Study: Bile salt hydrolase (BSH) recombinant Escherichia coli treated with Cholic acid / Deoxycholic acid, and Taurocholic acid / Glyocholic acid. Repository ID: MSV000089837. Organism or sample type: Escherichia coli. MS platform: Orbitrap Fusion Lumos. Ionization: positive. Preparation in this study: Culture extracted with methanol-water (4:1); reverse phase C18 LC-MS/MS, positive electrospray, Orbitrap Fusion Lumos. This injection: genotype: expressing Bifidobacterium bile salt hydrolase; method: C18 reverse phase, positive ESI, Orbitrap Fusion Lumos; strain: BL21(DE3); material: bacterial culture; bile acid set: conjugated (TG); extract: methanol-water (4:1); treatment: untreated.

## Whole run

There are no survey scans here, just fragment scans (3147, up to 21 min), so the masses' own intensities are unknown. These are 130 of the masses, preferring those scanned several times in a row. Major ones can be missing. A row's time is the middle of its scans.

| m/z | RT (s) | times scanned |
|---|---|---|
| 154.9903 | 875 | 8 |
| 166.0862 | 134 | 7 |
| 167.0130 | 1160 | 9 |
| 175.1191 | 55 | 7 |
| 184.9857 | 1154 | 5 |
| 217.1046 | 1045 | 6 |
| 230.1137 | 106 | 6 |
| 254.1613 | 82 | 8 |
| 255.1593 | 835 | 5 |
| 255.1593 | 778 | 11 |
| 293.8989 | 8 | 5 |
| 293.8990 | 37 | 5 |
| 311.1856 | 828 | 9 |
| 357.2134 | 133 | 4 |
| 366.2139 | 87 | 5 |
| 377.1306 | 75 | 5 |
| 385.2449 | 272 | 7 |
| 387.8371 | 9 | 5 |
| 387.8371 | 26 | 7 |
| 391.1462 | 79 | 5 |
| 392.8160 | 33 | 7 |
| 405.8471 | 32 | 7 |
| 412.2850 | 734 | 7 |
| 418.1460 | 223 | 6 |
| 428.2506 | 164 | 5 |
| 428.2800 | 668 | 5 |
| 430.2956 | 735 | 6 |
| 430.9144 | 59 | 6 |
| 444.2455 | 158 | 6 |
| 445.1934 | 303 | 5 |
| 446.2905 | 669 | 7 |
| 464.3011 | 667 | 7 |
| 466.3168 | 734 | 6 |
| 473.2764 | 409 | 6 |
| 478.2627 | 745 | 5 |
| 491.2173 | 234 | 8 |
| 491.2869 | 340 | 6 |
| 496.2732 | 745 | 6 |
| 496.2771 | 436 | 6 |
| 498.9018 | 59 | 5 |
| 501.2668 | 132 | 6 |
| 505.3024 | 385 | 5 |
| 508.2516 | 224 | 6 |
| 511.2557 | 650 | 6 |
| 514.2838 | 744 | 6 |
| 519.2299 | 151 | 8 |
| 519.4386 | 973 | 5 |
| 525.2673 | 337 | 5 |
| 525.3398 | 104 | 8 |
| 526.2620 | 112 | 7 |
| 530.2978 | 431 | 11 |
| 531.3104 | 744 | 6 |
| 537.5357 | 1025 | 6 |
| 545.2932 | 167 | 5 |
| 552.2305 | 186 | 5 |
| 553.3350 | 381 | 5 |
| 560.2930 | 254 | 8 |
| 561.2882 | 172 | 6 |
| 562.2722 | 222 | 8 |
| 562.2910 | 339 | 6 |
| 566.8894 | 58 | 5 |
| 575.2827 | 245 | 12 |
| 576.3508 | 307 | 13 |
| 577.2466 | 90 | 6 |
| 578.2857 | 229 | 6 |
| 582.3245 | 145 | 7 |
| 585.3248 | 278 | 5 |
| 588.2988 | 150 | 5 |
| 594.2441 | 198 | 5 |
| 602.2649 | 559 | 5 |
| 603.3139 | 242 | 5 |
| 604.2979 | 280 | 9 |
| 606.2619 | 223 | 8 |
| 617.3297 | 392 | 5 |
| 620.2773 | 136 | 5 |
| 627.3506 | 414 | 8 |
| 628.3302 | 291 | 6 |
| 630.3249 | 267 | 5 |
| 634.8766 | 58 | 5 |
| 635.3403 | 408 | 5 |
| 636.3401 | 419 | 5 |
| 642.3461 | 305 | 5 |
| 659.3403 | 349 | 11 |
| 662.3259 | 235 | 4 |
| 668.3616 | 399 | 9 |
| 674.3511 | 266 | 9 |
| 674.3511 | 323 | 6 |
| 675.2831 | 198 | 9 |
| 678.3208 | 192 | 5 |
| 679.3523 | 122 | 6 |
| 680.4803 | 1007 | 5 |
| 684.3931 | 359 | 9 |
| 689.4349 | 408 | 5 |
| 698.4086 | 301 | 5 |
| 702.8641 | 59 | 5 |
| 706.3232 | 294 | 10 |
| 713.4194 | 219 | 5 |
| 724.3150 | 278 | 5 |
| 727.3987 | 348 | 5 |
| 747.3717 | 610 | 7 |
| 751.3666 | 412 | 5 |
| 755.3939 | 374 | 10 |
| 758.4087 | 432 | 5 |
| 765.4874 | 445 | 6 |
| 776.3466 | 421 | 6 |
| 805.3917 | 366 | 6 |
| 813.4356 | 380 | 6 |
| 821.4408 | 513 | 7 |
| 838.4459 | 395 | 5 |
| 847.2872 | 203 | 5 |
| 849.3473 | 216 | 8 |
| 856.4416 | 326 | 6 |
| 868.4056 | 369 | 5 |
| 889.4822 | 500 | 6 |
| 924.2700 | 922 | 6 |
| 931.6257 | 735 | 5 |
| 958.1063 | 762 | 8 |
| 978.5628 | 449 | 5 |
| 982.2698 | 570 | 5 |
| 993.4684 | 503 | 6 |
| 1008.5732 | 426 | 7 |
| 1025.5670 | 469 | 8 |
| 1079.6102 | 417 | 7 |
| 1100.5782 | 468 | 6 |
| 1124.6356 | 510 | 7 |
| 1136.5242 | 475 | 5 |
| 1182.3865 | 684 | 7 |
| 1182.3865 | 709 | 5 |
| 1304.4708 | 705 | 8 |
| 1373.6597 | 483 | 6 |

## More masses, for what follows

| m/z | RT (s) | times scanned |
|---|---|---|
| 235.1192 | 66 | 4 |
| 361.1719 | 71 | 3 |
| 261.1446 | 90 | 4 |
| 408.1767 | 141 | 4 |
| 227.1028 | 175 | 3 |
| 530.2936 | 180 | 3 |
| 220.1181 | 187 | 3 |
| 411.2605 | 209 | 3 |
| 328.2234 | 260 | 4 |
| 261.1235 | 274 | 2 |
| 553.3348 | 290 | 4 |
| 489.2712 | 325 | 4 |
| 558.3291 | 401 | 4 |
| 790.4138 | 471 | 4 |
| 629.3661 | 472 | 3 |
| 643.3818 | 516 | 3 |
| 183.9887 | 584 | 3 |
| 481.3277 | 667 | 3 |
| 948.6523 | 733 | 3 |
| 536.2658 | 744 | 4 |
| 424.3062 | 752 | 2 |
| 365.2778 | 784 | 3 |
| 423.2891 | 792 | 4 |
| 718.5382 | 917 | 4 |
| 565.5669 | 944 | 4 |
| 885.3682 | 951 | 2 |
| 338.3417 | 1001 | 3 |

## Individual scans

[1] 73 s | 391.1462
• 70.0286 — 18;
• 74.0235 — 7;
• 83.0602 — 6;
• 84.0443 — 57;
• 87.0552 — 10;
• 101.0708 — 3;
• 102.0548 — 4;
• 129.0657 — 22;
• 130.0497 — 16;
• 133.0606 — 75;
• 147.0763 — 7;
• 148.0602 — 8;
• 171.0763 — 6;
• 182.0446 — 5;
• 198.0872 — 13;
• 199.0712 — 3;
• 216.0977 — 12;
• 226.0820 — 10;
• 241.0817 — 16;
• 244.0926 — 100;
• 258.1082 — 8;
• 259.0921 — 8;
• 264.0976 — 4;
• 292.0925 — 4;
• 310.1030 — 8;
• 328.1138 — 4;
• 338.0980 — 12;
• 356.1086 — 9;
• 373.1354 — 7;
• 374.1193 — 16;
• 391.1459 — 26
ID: Tentatively Asp-Gln-Glu, NC(=O)CCC(NC(=O)C(N)CC(=O)O)C(=O)NC(CCC(=O)O)C(=O)O or a related isomer (C14H22N4O9, [M+H]+).
Peaks: 70.0286 C3H4NO+; 74.0235 C2H4NO2+; 83.0602 C4H7N2+; 84.0443 C4H6NO+; 87.0552 C3H7N2O+; 102.0548 C4H8NO2+; 129.0657 C5H9N2O2+; 130.0497 C5H8NO3+; 133.0606 C4H9N2O3+; 147.0763 C5H11N2O3+; 171.0763 C7H11N2O3+; 182.0446 C8H8NO4+; 198.0872 C8H12N3O3+ (loss of C6H11NO6); 216.0977 C8H14N3O4+ (loss of C6H9NO5); 226.0820 C9H12N3O4+ (loss of C5H11NO5); 241.0817 C10H13N2O5+ (loss of C4H10N2O4); 244.0926 C9H14N3O5+ (loss of C5H9NO4); 258.1082 C10H16N3O5+ (loss of C4H7NO4); 259.0921 C10H15N2O6+ (loss of C4H8N2O3); 310.1030 C13H16N3O6+; 328.1138 C13H18N3O7+ (loss of CH5NO2); 338.0980 C14H16N3O7+ (loss of 2 H2O + NH3); 356.1086 C14H18N3O8+ (loss of H2O + NH3); 373.1354 C14H21N4O8+ (loss of H2O); 374.1193 C14H20N3O9+ (loss of NH3); 391.1459 C14H23N4O9+ (precursor)

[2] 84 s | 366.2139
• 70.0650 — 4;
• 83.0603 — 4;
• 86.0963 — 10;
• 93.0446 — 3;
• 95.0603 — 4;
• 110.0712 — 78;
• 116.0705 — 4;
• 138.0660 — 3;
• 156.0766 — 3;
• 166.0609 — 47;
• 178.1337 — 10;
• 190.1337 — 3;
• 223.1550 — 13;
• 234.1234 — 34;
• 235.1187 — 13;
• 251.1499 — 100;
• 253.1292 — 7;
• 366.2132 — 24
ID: Tentatively CC(C)CC(N)C(=O)NC(Cc1cnc[nH]1)C(=O)N1CCCC1C(=O)O or a related isomer (C17H27N5O4, [M+H]+).
Peaks: 70.0650 C4H8N+; 86.0963 C5H12N+; 95.0603 C5H7N2+; 110.0712 C5H8N3+; 166.0609 C7H8N3O2+; 178.1337 C10H16N3+ (loss of C7H12N2O4); 223.1550 C11H19N4O+ (loss of C6H9NO3); 234.1234 C12H16N3O2+ (loss of C5H12N2O2); 235.1187 C11H15N4O2+ (loss of C6H13NO2); 251.1499 C12H19N4O2+ (loss of C5H9NO2); 253.1292 C11H17N4O3+ (loss of C6H11NO); 366.2132 C17H28N5O4+ (precursor)
Chance of each structure for C17H27N5O4 [M+H]+: CC(C)CC(N)C(=O)NC(Cc1cnc[nH]1)C(=O)N1CCCC1C(=O)O, p=39%; CCC(C)C(N)C(=O)NC(Cc1cnc[nH]1)C(=O)N1CCCC1C(=O)O, p=17%; other, p=44%

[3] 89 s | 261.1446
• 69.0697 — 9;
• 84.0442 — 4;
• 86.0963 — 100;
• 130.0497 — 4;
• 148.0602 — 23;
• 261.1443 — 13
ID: [M+H]+ of Leu-Glu (C11H20N2O5); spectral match. CC(C)CC(N)C(=O)NC(CCC(=O)O)C(=O)O Could also be Isoleucylglutamate (CCC(C)C(N)C(=O)NC(CCC(=O)O)C(=O)O).
Peaks: 69.0697 C5H9+ (loss of C6H12N2O5); 84.0442 C4H6NO+ (loss of C7H15NO4); 86.0963 C5H12N+ (loss of C6H9NO5); 130.0497 C5H8NO3+ (loss of C6H13NO2); 261.1443 C11H21N2O5+ (precursor)

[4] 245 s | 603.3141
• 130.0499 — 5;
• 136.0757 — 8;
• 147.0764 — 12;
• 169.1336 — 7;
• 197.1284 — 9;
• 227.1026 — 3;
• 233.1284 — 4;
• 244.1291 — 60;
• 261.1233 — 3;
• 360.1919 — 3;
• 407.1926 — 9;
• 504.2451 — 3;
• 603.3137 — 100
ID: Likely CC(C)C(N)C(=O)N1CCCC1C(=O)NC(Cc1ccc(O)cc1)C(=O)N1CCCC1C(=O)NC(CCC(N)=O)C(=O)O or a close isomer (C29H42N6O8, [M+H]+). Class: Polypeptides.
Peaks: 130.0499 C5H8NO3+; 136.0757 C8H10NO+; 147.0764 C5H11N2O3+; 169.1336 C9H17N2O+; 197.1284 C10H17N2O2+; 227.1026 C10H15N2O4+; 233.1284 C13H17N2O2+; 244.1291 C10H18N3O4+; 261.1233 C14H17N2O3+; 360.1919 C19H26N3O4+; 407.1926 C19H27N4O6+ (loss of C10H16N2O2); 504.2451 C24H34N5O7+ (loss of C5H9NO); 603.3137 C29H43N6O8+ (precursor)

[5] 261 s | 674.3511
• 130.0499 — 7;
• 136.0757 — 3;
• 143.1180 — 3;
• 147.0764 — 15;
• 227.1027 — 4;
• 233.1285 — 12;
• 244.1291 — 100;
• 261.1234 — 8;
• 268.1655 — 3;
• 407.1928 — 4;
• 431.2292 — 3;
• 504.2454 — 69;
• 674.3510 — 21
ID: Tentatively CC(N)C(=O)NC(C(=O)N1CCCC1C(=O)NC(Cc1ccc(O)cc1)C(=O)N1CCCC1C(=O)NC(CCC(N)=O)C(=O)O)C(C)C or a related isomer (C32H47N7O9, [M+H]+).
Peaks: 130.0499 C5H8NO3+; 147.0764 C5H11N2O3+; 227.1027 C10H15N2O4+; 233.1285 C13H17N2O2+; 244.1291 C10H18N3O4+; 261.1234 C14H17N2O3+; 504.2454 C24H34N5O7+ (loss of C8H14N2O2); 674.3510 C32H48N7O9+ (precursor)

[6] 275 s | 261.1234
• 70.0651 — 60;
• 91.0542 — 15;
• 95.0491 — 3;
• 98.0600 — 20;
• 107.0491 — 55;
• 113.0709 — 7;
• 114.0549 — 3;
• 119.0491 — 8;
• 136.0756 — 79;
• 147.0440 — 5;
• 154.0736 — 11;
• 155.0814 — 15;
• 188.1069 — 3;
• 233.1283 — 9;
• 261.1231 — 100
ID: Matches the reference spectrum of cyclo(tyrosyl-prolyl). Formula C14H16N2O3, ion [M+H]+, structure O=C1C(Cc2ccc(O)cc2)N=C(O)C2CCCN12. Class: Organic acids and derivatives / Carboxylic acids and derivatives.
Peaks: 70.0651 C4H8N+ pyrrolinium (proline/pyrrolidine immonium); 98.0600 C5H8NO+ (loss of C9H9NO2); 107.0491 C7H7O+ hydroxybenzyl; 113.0709 C5H9N2O+ (loss of C9H8O2); 119.0491 C8H7O+ (loss of C6H10N2O2); 136.0756 C8H10NO+ tyrosine immonium; 147.0440 C9H7O2+ (loss of C5H10N2O); 154.0736 C7H10N2O2+•; 155.0814 C7H11N2O2+ (loss of C7H6O); 188.1069 C12H14NO+ (loss of C2H3NO2); 233.1283 C13H17N2O2+ (loss of CO); 261.1231 C14H17N2O3+ (precursor)

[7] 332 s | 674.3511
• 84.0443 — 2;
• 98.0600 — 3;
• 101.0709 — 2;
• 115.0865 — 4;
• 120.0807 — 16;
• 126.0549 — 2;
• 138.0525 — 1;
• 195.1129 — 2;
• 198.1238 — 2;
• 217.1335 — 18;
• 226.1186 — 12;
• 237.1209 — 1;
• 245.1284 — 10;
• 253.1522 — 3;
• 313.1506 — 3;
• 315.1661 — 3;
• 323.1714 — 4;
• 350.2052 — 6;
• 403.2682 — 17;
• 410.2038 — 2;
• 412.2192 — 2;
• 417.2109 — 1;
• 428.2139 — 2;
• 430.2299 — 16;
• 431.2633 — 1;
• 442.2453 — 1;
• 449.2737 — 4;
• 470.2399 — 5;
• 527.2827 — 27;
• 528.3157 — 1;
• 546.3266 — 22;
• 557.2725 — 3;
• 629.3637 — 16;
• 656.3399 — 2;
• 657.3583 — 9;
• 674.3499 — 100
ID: Likely CC(C)C(NC(=O)C(CO)NC(=O)C(CCC(N)=O)NC(=O)C1CCCN1C(=O)C1CCCN1C(=O)C(N)Cc1ccccc1)C(=O)O or a close isomer (C32H47N7O9, [M+H]+).
Peaks: 84.0443 C4H6NO+; 98.0600 C5H8NO+; 101.0709 C4H9N2O+; 115.0865 C5H11N2O+; 120.0807 C8H10N+; 126.0549 C6H8NO2+; 195.1129 C10H15N2O2+; 198.1238 C9H16N3O2+; 217.1335 C13H17N2O+; 226.1186 C10H16N3O3+; 245.1284 C14H17N2O2+; 313.1506 C13H21N4O5+; 315.1661 C13H23N4O5+; 323.1714 C15H23N4O4+; 403.2682 C21H39O7+; 410.2038 C18H28N5O6+; 412.2192 C18H30N5O6+; 417.2109 C20H33O9+; 428.2139 C18H30N5O7+; 430.2299 C18H32N5O7+; 431.2633 C22H39O8+; 442.2453 C23H32N5O4+; 449.2737 C22H41O9+; 470.2399 C24H32N5O5+; 527.2827 C23H39N6O8+ (loss of C9H9NO); 546.3266 C28H44N5O6+ (loss of C4H4N2O3); 656.3399 C32H46N7O8+ (loss of H2O); 674.3499 C32H48N7O9+ (precursor)

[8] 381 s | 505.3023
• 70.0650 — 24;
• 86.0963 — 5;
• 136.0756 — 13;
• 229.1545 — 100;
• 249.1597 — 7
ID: Tentatively CCC(C)C(NC(=O)C1CCCN1C(=O)C(NC(=O)C(N)Cc1ccc(O)cc1)C(C)CC)C(=O)O or a related isomer (C26H40N4O6, [M+H]+).
Peaks: 70.0650 C4H8N+; 86.0963 C5H12N+; 136.0756 C8H10NO+; 229.1545 C11H21N2O3+; 249.1597 C14H21N2O2+

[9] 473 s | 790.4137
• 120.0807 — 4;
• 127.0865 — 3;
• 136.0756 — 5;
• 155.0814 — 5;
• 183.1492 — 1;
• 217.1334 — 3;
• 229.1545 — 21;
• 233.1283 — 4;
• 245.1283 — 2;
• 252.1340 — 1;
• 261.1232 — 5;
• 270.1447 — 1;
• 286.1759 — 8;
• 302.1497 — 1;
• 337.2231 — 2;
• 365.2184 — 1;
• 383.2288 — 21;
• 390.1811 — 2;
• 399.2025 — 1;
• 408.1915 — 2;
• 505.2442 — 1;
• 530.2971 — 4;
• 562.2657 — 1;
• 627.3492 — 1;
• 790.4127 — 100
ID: Likely CCC(C)C(NC(=O)C1CCCN1C(=O)CNC(=O)C1CCCN1C(=O)C(Cc1ccccc1)NC(=O)C1CCCN1C(=O)C(N)Cc1ccc(O)cc1)C(=O)O or a close isomer (C41H55N7O9, [M+H]+).
Peaks: 120.0807 C8H10N+; 127.0865 C6H11N2O+; 136.0756 C8H10NO+; 155.0814 C7H11N2O2+; 183.1492 C10H19N2O+; 217.1334 C13H17N2O+; 229.1545 C11H21N2O3+; 233.1283 C13H17N2O2+; 245.1283 C14H17N2O2+; 252.1340 C12H18N3O3+; 261.1232 C14H17N2O3+; 270.1447 C12H20N3O4+; 286.1759 C13H24N3O4+; 337.2231 C17H29N4O3+; 365.2184 C18H29N4O4+; 383.2288 C18H31N4O5+; 390.1811 C23H24N3O3+; 408.1915 C23H26N3O4+; 530.2971 C27H40N5O6+; 562.2657 C30H36N5O6+; 790.4127 C41H56N7O9+ (precursor)

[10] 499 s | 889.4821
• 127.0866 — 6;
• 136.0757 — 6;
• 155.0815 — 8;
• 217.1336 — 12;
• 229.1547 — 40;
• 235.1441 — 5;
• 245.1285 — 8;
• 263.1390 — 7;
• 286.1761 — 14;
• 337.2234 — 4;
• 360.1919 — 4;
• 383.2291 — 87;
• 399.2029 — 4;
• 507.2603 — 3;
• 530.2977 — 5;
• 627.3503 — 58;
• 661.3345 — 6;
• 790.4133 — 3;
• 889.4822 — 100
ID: Tentatively CCC(C)C(NC(=O)C1CCCN1C(=O)CNC(=O)C1CCCN1C(=O)C(Cc1ccccc1)NC(=O)C1CCCN1C(=O)C(Cc1ccc(O)cc1)NC(=O)C(N)C(C)C)C(=O)O or a related isomer (C46H64N8O10, [M+H]+). Class: Carboxylic acids and derivatives.
Peaks: 127.0866 C6H11N2O+; 136.0757 C8H10NO+; 155.0815 C7H11N2O2+; 217.1336 C13H17N2O+; 229.1547 C11H21N2O3+; 235.1441 C13H19N2O2+; 245.1285 C14H17N2O2+; 263.1390 C14H19N2O3+; 286.1761 C13H24N3O4+; 337.2234 C17H29N4O3+; 530.2977 C27H40N5O6+; 627.3503 C32H47N6O7+; 661.3345 C35H45N6O7+; 889.4822 C46H65N8O10+ (precursor)
Chance of each structure for C46H64N8O10 [M+H]+: CCC(C)C(NC(=O)C1CCCN1C(=O)CNC(=O)C1CCCN1C(=O)C(Cc1ccccc1)NC(=O)C1CCCN1C(=O)C(Cc1ccc(O)cc1)NC(=O)C(N)C(C)C)C(=O)O, p=38%; other, p=62%

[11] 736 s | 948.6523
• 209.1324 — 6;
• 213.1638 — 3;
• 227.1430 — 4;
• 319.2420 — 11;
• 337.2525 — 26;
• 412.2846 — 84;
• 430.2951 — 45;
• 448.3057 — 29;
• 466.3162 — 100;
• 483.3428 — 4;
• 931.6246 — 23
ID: [2M+NH4]+ of C26H43NO6; best candidate, uncertain: glycocholic acid, CC(CCC(=O)NCC(=O)O)C1CCC2C3C(O)CC4CC(O)CCC4(C)C3CC(O)C12C. Another ion of the same compound would help confirm this.
Peaks: 209.1324 C16H17+; 319.2420 C24H31+; 337.2525 C24H33O+; 412.2846 C26H38NO3+; 430.2951 C26H40NO4+; 448.3057 C26H42NO5+; 466.3162 C26H44NO6+; 483.3428 C26H47N2O6+; 931.6246 C52H87N2O12+ (loss of NH3)

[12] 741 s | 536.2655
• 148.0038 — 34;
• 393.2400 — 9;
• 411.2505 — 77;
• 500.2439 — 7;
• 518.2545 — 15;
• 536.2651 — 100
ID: Level 2: C26H43NO7S | [M+Na]+ | C1C(=O)CCC2(C)C1CC(O)C1C2CC(O)C2(C)C(C(C)CCC(=O)NCCS(=O)(=O)O)CCC12.
Peaks: 411.2505 C24H36NaO4+ (loss of C2H7NO3S); 536.2651 C26H43NNaO7S+ (precursor)

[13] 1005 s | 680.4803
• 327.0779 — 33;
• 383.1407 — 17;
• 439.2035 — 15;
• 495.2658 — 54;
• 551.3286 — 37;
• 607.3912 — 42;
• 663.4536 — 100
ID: Likely Tris(2,4-di-tert-butylphenyl)phosphate, CC(C)(C)c1ccc(OP(=O)(Oc2ccc(C(C)(C)C)cc2C(C)(C)C)Oc2ccc(C(C)(C)C)cc2C(C)(C)C)c(C(C)(C)C)c1 (C42H63O4P, [M+NH4]+). Class: Organic phosphoric acids and derivatives.
Peaks: 327.0779 C18H16O4P+; 383.1407 C22H24O4P+; 439.2035 C26H32O4P+; 495.2658 C30H40O4P+ (loss of C12H27N); 551.3286 C34H48O4P+ (loss of C8H19N); 607.3912 C38H56O4P+ (loss of C4H11N); 663.4536 C42H64O4P+ (loss of NH3)
Chance of each structure for C42H63O4P [M+NH4]+: Tris(2,4-di-tert-butylphenyl)phosphate, CC(C)(C)c1ccc(OP(=O)(Oc2ccc(C(C)(C)C)cc2C(C)(C)C)Oc2ccc(C(C)(C)C)cc2C(C)(C)C)c(C(C)(C)C)c1, p=72%; tris(3,5-ditert-butylphenyl) phosphate, CC(C)(C)c1cc(OP(=O)(Oc2cc(C(C)(C)C)cc(C(C)(C)C)c2)Oc2cc(C(C)(C)C)cc(C(C)(C)C)c2)cc(C(C)(C)C)c1, p=4%; other, p=24%

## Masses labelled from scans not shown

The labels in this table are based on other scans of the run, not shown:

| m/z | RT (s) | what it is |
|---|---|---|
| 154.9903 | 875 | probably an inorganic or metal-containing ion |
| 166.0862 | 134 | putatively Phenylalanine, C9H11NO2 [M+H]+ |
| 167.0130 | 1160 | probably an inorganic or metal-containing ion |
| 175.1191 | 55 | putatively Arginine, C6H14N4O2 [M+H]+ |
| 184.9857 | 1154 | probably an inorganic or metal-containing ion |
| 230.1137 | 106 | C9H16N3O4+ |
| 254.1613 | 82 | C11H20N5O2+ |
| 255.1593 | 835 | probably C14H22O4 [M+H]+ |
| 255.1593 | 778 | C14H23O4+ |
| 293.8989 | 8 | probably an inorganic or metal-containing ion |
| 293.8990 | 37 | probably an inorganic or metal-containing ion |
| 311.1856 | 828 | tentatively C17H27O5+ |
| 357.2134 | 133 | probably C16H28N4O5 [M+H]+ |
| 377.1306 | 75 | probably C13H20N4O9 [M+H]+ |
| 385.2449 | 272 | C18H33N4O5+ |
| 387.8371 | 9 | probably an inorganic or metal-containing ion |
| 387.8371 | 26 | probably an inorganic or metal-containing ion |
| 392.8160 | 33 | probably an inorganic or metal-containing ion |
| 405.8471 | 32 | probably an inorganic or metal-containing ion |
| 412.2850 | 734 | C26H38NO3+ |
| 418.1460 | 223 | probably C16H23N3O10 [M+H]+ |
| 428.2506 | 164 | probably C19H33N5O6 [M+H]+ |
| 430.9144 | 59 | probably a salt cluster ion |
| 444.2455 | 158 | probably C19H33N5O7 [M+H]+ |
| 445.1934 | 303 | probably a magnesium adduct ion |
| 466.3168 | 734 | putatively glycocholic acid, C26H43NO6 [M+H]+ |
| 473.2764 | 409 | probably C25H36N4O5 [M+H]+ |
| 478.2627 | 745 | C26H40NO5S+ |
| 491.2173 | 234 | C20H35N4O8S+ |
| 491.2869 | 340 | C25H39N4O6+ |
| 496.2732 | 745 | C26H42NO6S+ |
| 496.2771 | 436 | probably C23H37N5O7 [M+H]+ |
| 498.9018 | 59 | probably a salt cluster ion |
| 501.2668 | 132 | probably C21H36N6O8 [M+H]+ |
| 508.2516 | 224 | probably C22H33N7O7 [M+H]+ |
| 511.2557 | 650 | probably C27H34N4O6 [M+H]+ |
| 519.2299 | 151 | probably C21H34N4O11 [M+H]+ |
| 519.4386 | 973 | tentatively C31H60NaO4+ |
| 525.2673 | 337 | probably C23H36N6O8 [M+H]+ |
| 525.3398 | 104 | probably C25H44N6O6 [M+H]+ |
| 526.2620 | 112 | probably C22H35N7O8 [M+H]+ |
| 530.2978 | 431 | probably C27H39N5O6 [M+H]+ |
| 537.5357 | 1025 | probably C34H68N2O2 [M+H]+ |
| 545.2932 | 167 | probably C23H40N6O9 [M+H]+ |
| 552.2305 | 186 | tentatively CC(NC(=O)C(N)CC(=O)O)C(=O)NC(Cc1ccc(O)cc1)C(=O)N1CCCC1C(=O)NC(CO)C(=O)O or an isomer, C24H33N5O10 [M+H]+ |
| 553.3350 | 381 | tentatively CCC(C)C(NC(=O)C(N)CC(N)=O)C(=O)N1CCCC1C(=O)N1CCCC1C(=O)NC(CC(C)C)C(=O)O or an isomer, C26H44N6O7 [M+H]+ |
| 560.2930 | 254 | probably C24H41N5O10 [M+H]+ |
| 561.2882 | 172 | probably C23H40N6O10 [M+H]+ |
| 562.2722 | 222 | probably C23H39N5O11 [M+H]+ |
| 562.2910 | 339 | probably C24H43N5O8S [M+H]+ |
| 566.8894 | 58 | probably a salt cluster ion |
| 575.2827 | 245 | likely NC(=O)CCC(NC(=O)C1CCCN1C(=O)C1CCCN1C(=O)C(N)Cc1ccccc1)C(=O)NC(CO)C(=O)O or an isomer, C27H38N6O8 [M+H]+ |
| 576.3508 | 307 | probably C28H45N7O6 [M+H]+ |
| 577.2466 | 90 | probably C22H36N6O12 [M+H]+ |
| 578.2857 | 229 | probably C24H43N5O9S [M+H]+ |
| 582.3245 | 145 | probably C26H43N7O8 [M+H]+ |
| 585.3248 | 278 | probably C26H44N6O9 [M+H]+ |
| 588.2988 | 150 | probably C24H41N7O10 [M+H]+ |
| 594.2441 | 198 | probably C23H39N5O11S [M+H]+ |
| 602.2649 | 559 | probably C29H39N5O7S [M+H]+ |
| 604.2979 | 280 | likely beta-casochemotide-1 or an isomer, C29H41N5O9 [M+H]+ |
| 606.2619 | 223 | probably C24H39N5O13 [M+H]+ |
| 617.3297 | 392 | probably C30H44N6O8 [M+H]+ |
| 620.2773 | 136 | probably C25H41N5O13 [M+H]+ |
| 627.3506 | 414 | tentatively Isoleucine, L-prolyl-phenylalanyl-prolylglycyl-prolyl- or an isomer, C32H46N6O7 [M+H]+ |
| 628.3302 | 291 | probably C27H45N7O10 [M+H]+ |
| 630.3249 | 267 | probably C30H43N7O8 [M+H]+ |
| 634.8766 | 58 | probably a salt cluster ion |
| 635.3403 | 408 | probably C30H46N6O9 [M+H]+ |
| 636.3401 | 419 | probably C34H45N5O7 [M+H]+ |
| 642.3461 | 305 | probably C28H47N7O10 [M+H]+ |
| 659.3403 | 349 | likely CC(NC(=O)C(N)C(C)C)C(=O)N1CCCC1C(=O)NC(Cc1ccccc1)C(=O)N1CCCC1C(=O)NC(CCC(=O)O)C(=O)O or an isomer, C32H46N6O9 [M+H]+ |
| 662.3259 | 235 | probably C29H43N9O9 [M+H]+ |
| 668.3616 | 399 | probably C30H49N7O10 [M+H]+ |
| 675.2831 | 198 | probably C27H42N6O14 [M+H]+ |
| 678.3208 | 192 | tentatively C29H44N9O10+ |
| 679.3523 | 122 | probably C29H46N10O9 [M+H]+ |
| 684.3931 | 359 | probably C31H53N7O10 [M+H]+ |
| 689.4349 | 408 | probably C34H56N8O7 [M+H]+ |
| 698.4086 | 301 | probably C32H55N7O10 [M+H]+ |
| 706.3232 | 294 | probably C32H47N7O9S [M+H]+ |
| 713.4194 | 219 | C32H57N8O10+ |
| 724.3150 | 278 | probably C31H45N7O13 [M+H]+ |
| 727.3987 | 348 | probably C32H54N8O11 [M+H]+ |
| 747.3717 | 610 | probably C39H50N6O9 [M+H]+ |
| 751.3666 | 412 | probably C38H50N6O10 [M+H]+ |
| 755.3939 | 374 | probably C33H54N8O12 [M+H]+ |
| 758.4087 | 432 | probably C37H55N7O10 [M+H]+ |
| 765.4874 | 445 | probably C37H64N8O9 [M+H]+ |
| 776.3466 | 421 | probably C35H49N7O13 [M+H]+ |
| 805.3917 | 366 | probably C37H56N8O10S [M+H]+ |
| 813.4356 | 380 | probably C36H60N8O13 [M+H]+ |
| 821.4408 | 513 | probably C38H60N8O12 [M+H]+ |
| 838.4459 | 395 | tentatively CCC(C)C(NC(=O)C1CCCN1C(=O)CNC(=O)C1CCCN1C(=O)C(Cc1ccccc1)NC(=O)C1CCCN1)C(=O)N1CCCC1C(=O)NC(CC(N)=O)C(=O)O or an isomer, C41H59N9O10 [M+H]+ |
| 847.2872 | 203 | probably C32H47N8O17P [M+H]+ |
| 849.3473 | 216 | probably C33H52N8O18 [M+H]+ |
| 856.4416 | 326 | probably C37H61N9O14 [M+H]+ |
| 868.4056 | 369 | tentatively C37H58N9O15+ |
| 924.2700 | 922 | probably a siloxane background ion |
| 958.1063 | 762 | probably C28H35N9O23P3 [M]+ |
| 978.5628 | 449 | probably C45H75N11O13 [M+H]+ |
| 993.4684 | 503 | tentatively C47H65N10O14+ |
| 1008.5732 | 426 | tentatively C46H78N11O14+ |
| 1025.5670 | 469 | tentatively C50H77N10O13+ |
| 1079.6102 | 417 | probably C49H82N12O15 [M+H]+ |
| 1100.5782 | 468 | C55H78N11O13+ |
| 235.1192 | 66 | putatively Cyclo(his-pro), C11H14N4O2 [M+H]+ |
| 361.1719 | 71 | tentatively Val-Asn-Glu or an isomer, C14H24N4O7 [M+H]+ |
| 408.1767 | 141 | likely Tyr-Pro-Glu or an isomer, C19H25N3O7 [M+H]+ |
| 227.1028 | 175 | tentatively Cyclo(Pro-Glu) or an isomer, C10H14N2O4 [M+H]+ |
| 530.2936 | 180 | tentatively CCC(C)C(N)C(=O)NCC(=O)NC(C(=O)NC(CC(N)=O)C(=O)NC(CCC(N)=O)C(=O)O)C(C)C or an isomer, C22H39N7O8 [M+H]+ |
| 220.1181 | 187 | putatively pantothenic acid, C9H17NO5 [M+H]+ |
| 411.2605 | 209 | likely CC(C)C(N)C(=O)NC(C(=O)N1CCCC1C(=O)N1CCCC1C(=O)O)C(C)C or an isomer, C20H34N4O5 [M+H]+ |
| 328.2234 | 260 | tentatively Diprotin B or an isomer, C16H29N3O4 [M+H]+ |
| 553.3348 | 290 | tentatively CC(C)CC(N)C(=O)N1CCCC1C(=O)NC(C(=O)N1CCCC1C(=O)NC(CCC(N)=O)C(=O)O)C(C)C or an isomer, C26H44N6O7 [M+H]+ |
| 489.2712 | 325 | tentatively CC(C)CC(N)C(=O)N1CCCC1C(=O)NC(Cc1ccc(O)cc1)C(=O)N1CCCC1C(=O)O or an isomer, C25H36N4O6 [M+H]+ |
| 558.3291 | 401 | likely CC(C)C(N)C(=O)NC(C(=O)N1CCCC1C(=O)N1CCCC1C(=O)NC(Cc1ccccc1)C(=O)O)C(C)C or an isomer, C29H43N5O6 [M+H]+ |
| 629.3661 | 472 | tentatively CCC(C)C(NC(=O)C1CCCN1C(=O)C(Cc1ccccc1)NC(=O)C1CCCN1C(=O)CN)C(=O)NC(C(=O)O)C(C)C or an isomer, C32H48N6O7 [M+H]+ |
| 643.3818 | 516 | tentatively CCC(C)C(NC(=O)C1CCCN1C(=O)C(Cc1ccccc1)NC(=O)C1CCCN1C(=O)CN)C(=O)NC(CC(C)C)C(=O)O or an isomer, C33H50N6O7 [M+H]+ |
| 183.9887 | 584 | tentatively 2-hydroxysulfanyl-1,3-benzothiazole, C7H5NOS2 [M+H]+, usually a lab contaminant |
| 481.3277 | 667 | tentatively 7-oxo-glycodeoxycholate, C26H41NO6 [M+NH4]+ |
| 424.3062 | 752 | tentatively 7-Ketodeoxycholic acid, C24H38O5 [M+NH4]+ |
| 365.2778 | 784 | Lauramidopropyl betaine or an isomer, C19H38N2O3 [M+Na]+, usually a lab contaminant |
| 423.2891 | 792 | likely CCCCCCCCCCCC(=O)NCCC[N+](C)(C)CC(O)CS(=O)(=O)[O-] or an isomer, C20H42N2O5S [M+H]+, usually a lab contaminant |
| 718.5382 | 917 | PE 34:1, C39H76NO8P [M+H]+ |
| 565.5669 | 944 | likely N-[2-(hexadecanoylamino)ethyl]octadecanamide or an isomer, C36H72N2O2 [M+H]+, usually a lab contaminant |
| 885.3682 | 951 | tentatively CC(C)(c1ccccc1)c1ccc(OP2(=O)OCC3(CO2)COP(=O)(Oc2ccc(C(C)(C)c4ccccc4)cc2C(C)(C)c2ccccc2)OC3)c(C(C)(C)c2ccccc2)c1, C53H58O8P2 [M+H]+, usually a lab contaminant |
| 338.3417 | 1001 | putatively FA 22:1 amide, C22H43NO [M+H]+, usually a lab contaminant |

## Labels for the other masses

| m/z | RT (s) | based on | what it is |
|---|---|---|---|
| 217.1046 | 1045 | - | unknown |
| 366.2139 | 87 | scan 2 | tentatively CC(C)CC(N)C(=O)NC(Cc1cnc[nH]1)C(=O)N1CCCC1C(=O)O or an isomer, C17H27N5O4 [M+H]+ |
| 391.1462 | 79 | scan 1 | tentatively Asp-Gln-Glu or an isomer, C14H22N4O9 [M+H]+ |
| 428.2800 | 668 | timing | probably [M+H-2H2O]+ of the molecule that gives 481.3277 (tentatively 7-oxo-glycodeoxycholate) |
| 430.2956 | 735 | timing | probably [M+H-2H2O]+ of the molecule that gives 466.3168 (putatively glycocholic acid) |
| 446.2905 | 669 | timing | probably [M+H-H2O]+ of the molecule that gives 481.3277 (tentatively 7-oxo-glycodeoxycholate) |
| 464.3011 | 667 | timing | probably [M+H]+ of the molecule that gives 481.3277 (tentatively 7-oxo-glycodeoxycholate) |
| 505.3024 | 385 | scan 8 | tentatively CCC(C)C(NC(=O)C1CCCN1C(=O)C(NC(=O)C(N)Cc1ccc(O)cc1)C(C)CC)C(=O)O or an isomer, C26H40N4O6 [M+H]+ |
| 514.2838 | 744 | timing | probably [M+H]+ of the molecule that gives 536.2658 (C26H43NO7S) |
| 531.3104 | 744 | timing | probably [M+NH4]+ of the molecule that gives 536.2658 (C26H43NO7S) |
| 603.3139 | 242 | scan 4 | likely CC(C)C(N)C(=O)N1CCCC1C(=O)NC(Cc1ccc(O)cc1)C(=O)N1CCCC1C(=O)NC(CCC(N)=O)C(=O)O or an isomer, C29H42N6O8 [M+H]+ |
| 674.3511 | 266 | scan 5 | tentatively CC(N)C(=O)NC(C(=O)N1CCCC1C(=O)NC(Cc1ccc(O)cc1)C(=O)N1CCCC1C(=O)NC(CCC(N)=O)C(=O)O)C(C)C or an isomer, C32H47N7O9 [M+H]+ |
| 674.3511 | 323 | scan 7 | likely CC(C)C(NC(=O)C(CO)NC(=O)C(CCC(N)=O)NC(=O)C1CCCN1C(=O)C1CCCN1C(=O)C(N)Cc1ccccc1)C(=O)O or an isomer, C32H47N7O9 [M+H]+ |
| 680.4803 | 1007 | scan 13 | likely Tris(2,4-di-tert-butylphenyl)phosphate, C42H63O4P [M+NH4]+, usually a lab contaminant |
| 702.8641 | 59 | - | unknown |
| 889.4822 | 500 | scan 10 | tentatively CCC(C)C(NC(=O)C1CCCN1C(=O)CNC(=O)C1CCCN1C(=O)C(Cc1ccccc1)NC(=O)C1CCCN1C(=O)C(Cc1ccc(O)cc1)NC(=O)C(N)C(C)C)C(=O)O or an isomer, C46H64N8O10 [M+H]+ |
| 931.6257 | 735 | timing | probably [2M+H]+ of the molecule that gives 466.3168 (putatively glycocholic acid) |
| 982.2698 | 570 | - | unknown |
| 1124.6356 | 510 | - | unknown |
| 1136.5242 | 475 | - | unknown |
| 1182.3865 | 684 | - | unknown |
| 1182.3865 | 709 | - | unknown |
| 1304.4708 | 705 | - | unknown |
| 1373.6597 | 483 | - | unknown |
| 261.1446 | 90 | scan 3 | putatively Leu-Glu or an isomer, C11H20N2O5 [M+H]+ |
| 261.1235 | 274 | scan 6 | putatively cyclo(tyrosyl-prolyl), C14H16N2O3 [M+H]+ |
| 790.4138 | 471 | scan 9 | likely CCC(C)C(NC(=O)C1CCCN1C(=O)CNC(=O)C1CCCN1C(=O)C(Cc1ccccc1)NC(=O)C1CCCN1C(=O)C(N)Cc1ccc(O)cc1)C(=O)O or an isomer, C41H55N7O9 [M+H]+ |
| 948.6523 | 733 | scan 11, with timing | probably [2M+NH4]+ of the molecule that gives 466.3168 (putatively glycocholic acid) |
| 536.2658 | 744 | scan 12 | putatively CC(CCC(=O)NCCS(=O)(=O)O)C1CCC2C3C(O)CC4CC(=O)CCC4(C)C3CC(O)C12C, C26H43NO7S [M+Na]+ |

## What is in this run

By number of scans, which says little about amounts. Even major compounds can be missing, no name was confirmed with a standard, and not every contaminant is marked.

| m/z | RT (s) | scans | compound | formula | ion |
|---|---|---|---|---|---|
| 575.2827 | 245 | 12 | likely NC(=O)CCC(NC(=O)C1CCCN1C(=O)C1CCCN1C(=O)C(N)Cc1ccccc1)C(=O)NC(CO)C(=O)O or an isomer | C27H38N6O8 | [M+H]+ |
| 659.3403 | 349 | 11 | likely CC(NC(=O)C(N)C(C)C)C(=O)N1CCCC1C(=O)NC(Cc1ccccc1)C(=O)N1CCCC1C(=O)NC(CCC(=O)O)C(=O)O or an isomer | C32H46N6O9 | [M+H]+ |
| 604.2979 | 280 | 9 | likely beta-casochemotide-1 or an isomer | C29H41N5O9 | [M+H]+ |
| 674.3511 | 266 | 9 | tentatively CC(N)C(=O)NC(C(=O)N1CCCC1C(=O)NC(Cc1ccc(O)cc1)C(=O)N1CCCC1C(=O)NC(CCC(N)=O)C(=O)O)C(C)C or an isomer | C32H47N7O9 | [M+H]+ |
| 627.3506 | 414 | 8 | tentatively Isoleucine, L-prolyl-phenylalanyl-prolylglycyl-prolyl- or an isomer | C32H46N6O7 | [M+H]+ |
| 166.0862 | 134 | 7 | putatively Phenylalanine | C9H11NO2 | [M+H]+ |
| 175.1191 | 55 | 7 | putatively Arginine | C6H14N4O2 | [M+H]+ |
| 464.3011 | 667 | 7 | tentatively 7-oxo-glycodeoxycholate | C26H41NO6 | probably [M+H]+ |
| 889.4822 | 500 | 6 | tentatively CCC(C)C(NC(=O)C1CCCN1C(=O)CNC(=O)C1CCCN1C(=O)C(Cc1ccccc1)NC(=O)C1CCCN1C(=O)C(Cc1ccc(O)cc1)NC(=O)C(N)C(C)C)C(=O)O or an isomer | C46H64N8O10 | [M+H]+ |
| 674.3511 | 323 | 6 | likely CC(C)C(NC(=O)C(CO)NC(=O)C(CCC(N)=O)NC(=O)C1CCCN1C(=O)C1CCCN1C(=O)C(N)Cc1ccccc1)C(=O)O or an isomer | C32H47N7O9 | [M+H]+ |
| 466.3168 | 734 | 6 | putatively glycocholic acid | C26H43NO6 | [M+H]+ |
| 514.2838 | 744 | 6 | putatively CC(CCC(=O)NCCS(=O)(=O)O)C1CCC2C3C(O)CC4CC(=O)CCC4(C)C3CC(O)C12C | C26H43NO7S | probably [M+H]+ |
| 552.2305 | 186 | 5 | tentatively CC(NC(=O)C(N)CC(=O)O)C(=O)NC(Cc1ccc(O)cc1)C(=O)N1CCCC1C(=O)NC(CO)C(=O)O or an isomer | C24H33N5O10 | [M+H]+ |
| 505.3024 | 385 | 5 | tentatively CCC(C)C(NC(=O)C1CCCN1C(=O)C(NC(=O)C(N)Cc1ccc(O)cc1)C(C)CC)C(=O)O or an isomer | C26H40N4O6 | [M+H]+ |
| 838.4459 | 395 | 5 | tentatively CCC(C)C(NC(=O)C1CCCN1C(=O)CNC(=O)C1CCCN1C(=O)C(Cc1ccccc1)NC(=O)C1CCCN1)C(=O)N1CCCC1C(=O)NC(CC(N)=O)C(=O)O or an isomer | C41H59N9O10 | [M+H]+ |
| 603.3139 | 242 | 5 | likely CC(C)C(N)C(=O)N1CCCC1C(=O)NC(Cc1ccc(O)cc1)C(=O)N1CCCC1C(=O)NC(CCC(N)=O)C(=O)O or an isomer | C29H42N6O8 | [M+H]+ |
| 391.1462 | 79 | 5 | tentatively Asp-Gln-Glu or an isomer | C14H22N4O9 | [M+H]+ |
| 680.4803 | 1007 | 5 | likely Tris(2,4-di-tert-butylphenyl)phosphate, usually a lab contaminant | C42H63O4P | [M+NH4]+ |
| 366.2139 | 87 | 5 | tentatively CC(C)CC(N)C(=O)NC(Cc1cnc[nH]1)C(=O)N1CCCC1C(=O)O or an isomer | C17H27N5O4 | [M+H]+ |
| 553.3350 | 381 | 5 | tentatively CCC(C)C(NC(=O)C(N)CC(N)=O)C(=O)N1CCCC1C(=O)N1CCCC1C(=O)NC(CC(C)C)C(=O)O or an isomer | C26H44N6O7 | [M+H]+ |
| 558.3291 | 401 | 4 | likely CC(C)C(N)C(=O)NC(C(=O)N1CCCC1C(=O)N1CCCC1C(=O)NC(Cc1ccccc1)C(=O)O)C(C)C or an isomer | C29H43N5O6 | [M+H]+ |
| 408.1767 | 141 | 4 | likely Tyr-Pro-Glu or an isomer | C19H25N3O7 | [M+H]+ |
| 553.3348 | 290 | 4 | tentatively CC(C)CC(N)C(=O)N1CCCC1C(=O)NC(C(=O)N1CCCC1C(=O)NC(CCC(N)=O)C(=O)O)C(C)C or an isomer | C26H44N6O7 | [M+H]+ |
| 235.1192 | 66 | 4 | putatively Cyclo(his-pro) | C11H14N4O2 | [M+H]+ |
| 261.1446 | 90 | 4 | putatively Leu-Glu or an isomer | C11H20N2O5 | [M+H]+ |
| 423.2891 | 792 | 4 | likely CCCCCCCCCCCC(=O)NCCC[N+](C)(C)CC(O)CS(=O)(=O)[O-] or an isomer, usually a lab contaminant | C20H42N2O5S | [M+H]+ |
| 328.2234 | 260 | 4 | tentatively Diprotin B or an isomer | C16H29N3O4 | [M+H]+ |
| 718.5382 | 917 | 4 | PE 34:1 | C39H76NO8P | [M+H]+ |
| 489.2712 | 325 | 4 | tentatively CC(C)CC(N)C(=O)N1CCCC1C(=O)NC(Cc1ccc(O)cc1)C(=O)N1CCCC1C(=O)O or an isomer | C25H36N4O6 | [M+H]+ |
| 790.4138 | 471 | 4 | likely CCC(C)C(NC(=O)C1CCCN1C(=O)CNC(=O)C1CCCN1C(=O)C(Cc1ccccc1)NC(=O)C1CCCN1C(=O)C(N)Cc1ccc(O)cc1)C(=O)O or an isomer | C41H55N7O9 | [M+H]+ |
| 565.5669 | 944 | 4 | likely N-[2-(hexadecanoylamino)ethyl]octadecanamide or an isomer, usually a lab contaminant | C36H72N2O2 | [M+H]+ |
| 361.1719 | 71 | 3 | tentatively Val-Asn-Glu or an isomer | C14H24N4O7 | [M+H]+ |
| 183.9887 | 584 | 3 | tentatively 2-hydroxysulfanyl-1,3-benzothiazole, usually a lab contaminant | C7H5NOS2 | [M+H]+ |
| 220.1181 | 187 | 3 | putatively pantothenic acid | C9H17NO5 | [M+H]+ |
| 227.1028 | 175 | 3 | tentatively Cyclo(Pro-Glu) or an isomer | C10H14N2O4 | [M+H]+ |
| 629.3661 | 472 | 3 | tentatively CCC(C)C(NC(=O)C1CCCN1C(=O)C(Cc1ccccc1)NC(=O)C1CCCN1C(=O)CN)C(=O)NC(C(=O)O)C(C)C or an isomer | C32H48N6O7 | [M+H]+ |
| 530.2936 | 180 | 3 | tentatively CCC(C)C(N)C(=O)NCC(=O)NC(C(=O)NC(CC(N)=O)C(=O)NC(CCC(N)=O)C(=O)O)C(C)C or an isomer | C22H39N7O8 | [M+H]+ |
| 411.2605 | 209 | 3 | likely CC(C)C(N)C(=O)NC(C(=O)N1CCCC1C(=O)N1CCCC1C(=O)O)C(C)C or an isomer | C20H34N4O5 | [M+H]+ |
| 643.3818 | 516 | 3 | tentatively CCC(C)C(NC(=O)C1CCCN1C(=O)C(Cc1ccccc1)NC(=O)C1CCCN1C(=O)CN)C(=O)NC(CC(C)C)C(=O)O or an isomer | C33H50N6O7 | [M+H]+ |
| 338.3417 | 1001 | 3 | putatively FA 22:1 amide, usually a lab contaminant | C22H43NO | [M+H]+ |
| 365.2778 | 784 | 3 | Lauramidopropyl betaine or an isomer, usually a lab contaminant | C19H38N2O3 | [M+Na]+ |
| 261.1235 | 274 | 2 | putatively cyclo(tyrosyl-prolyl) | C14H16N2O3 | [M+H]+ |
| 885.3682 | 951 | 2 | tentatively CC(C)(c1ccccc1)c1ccc(OP2(=O)OCC3(CO2)COP(=O)(Oc2ccc(C(C)(C)c4ccccc4)cc2C(C)(C)c2ccccc2)OC3)c(C(C)(C)c2ccccc2)c1, usually a lab contaminant | C53H58O8P2 | [M+H]+ |
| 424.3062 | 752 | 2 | tentatively 7-Ketodeoxycholic acid | C24H38O5 | [M+NH4]+ |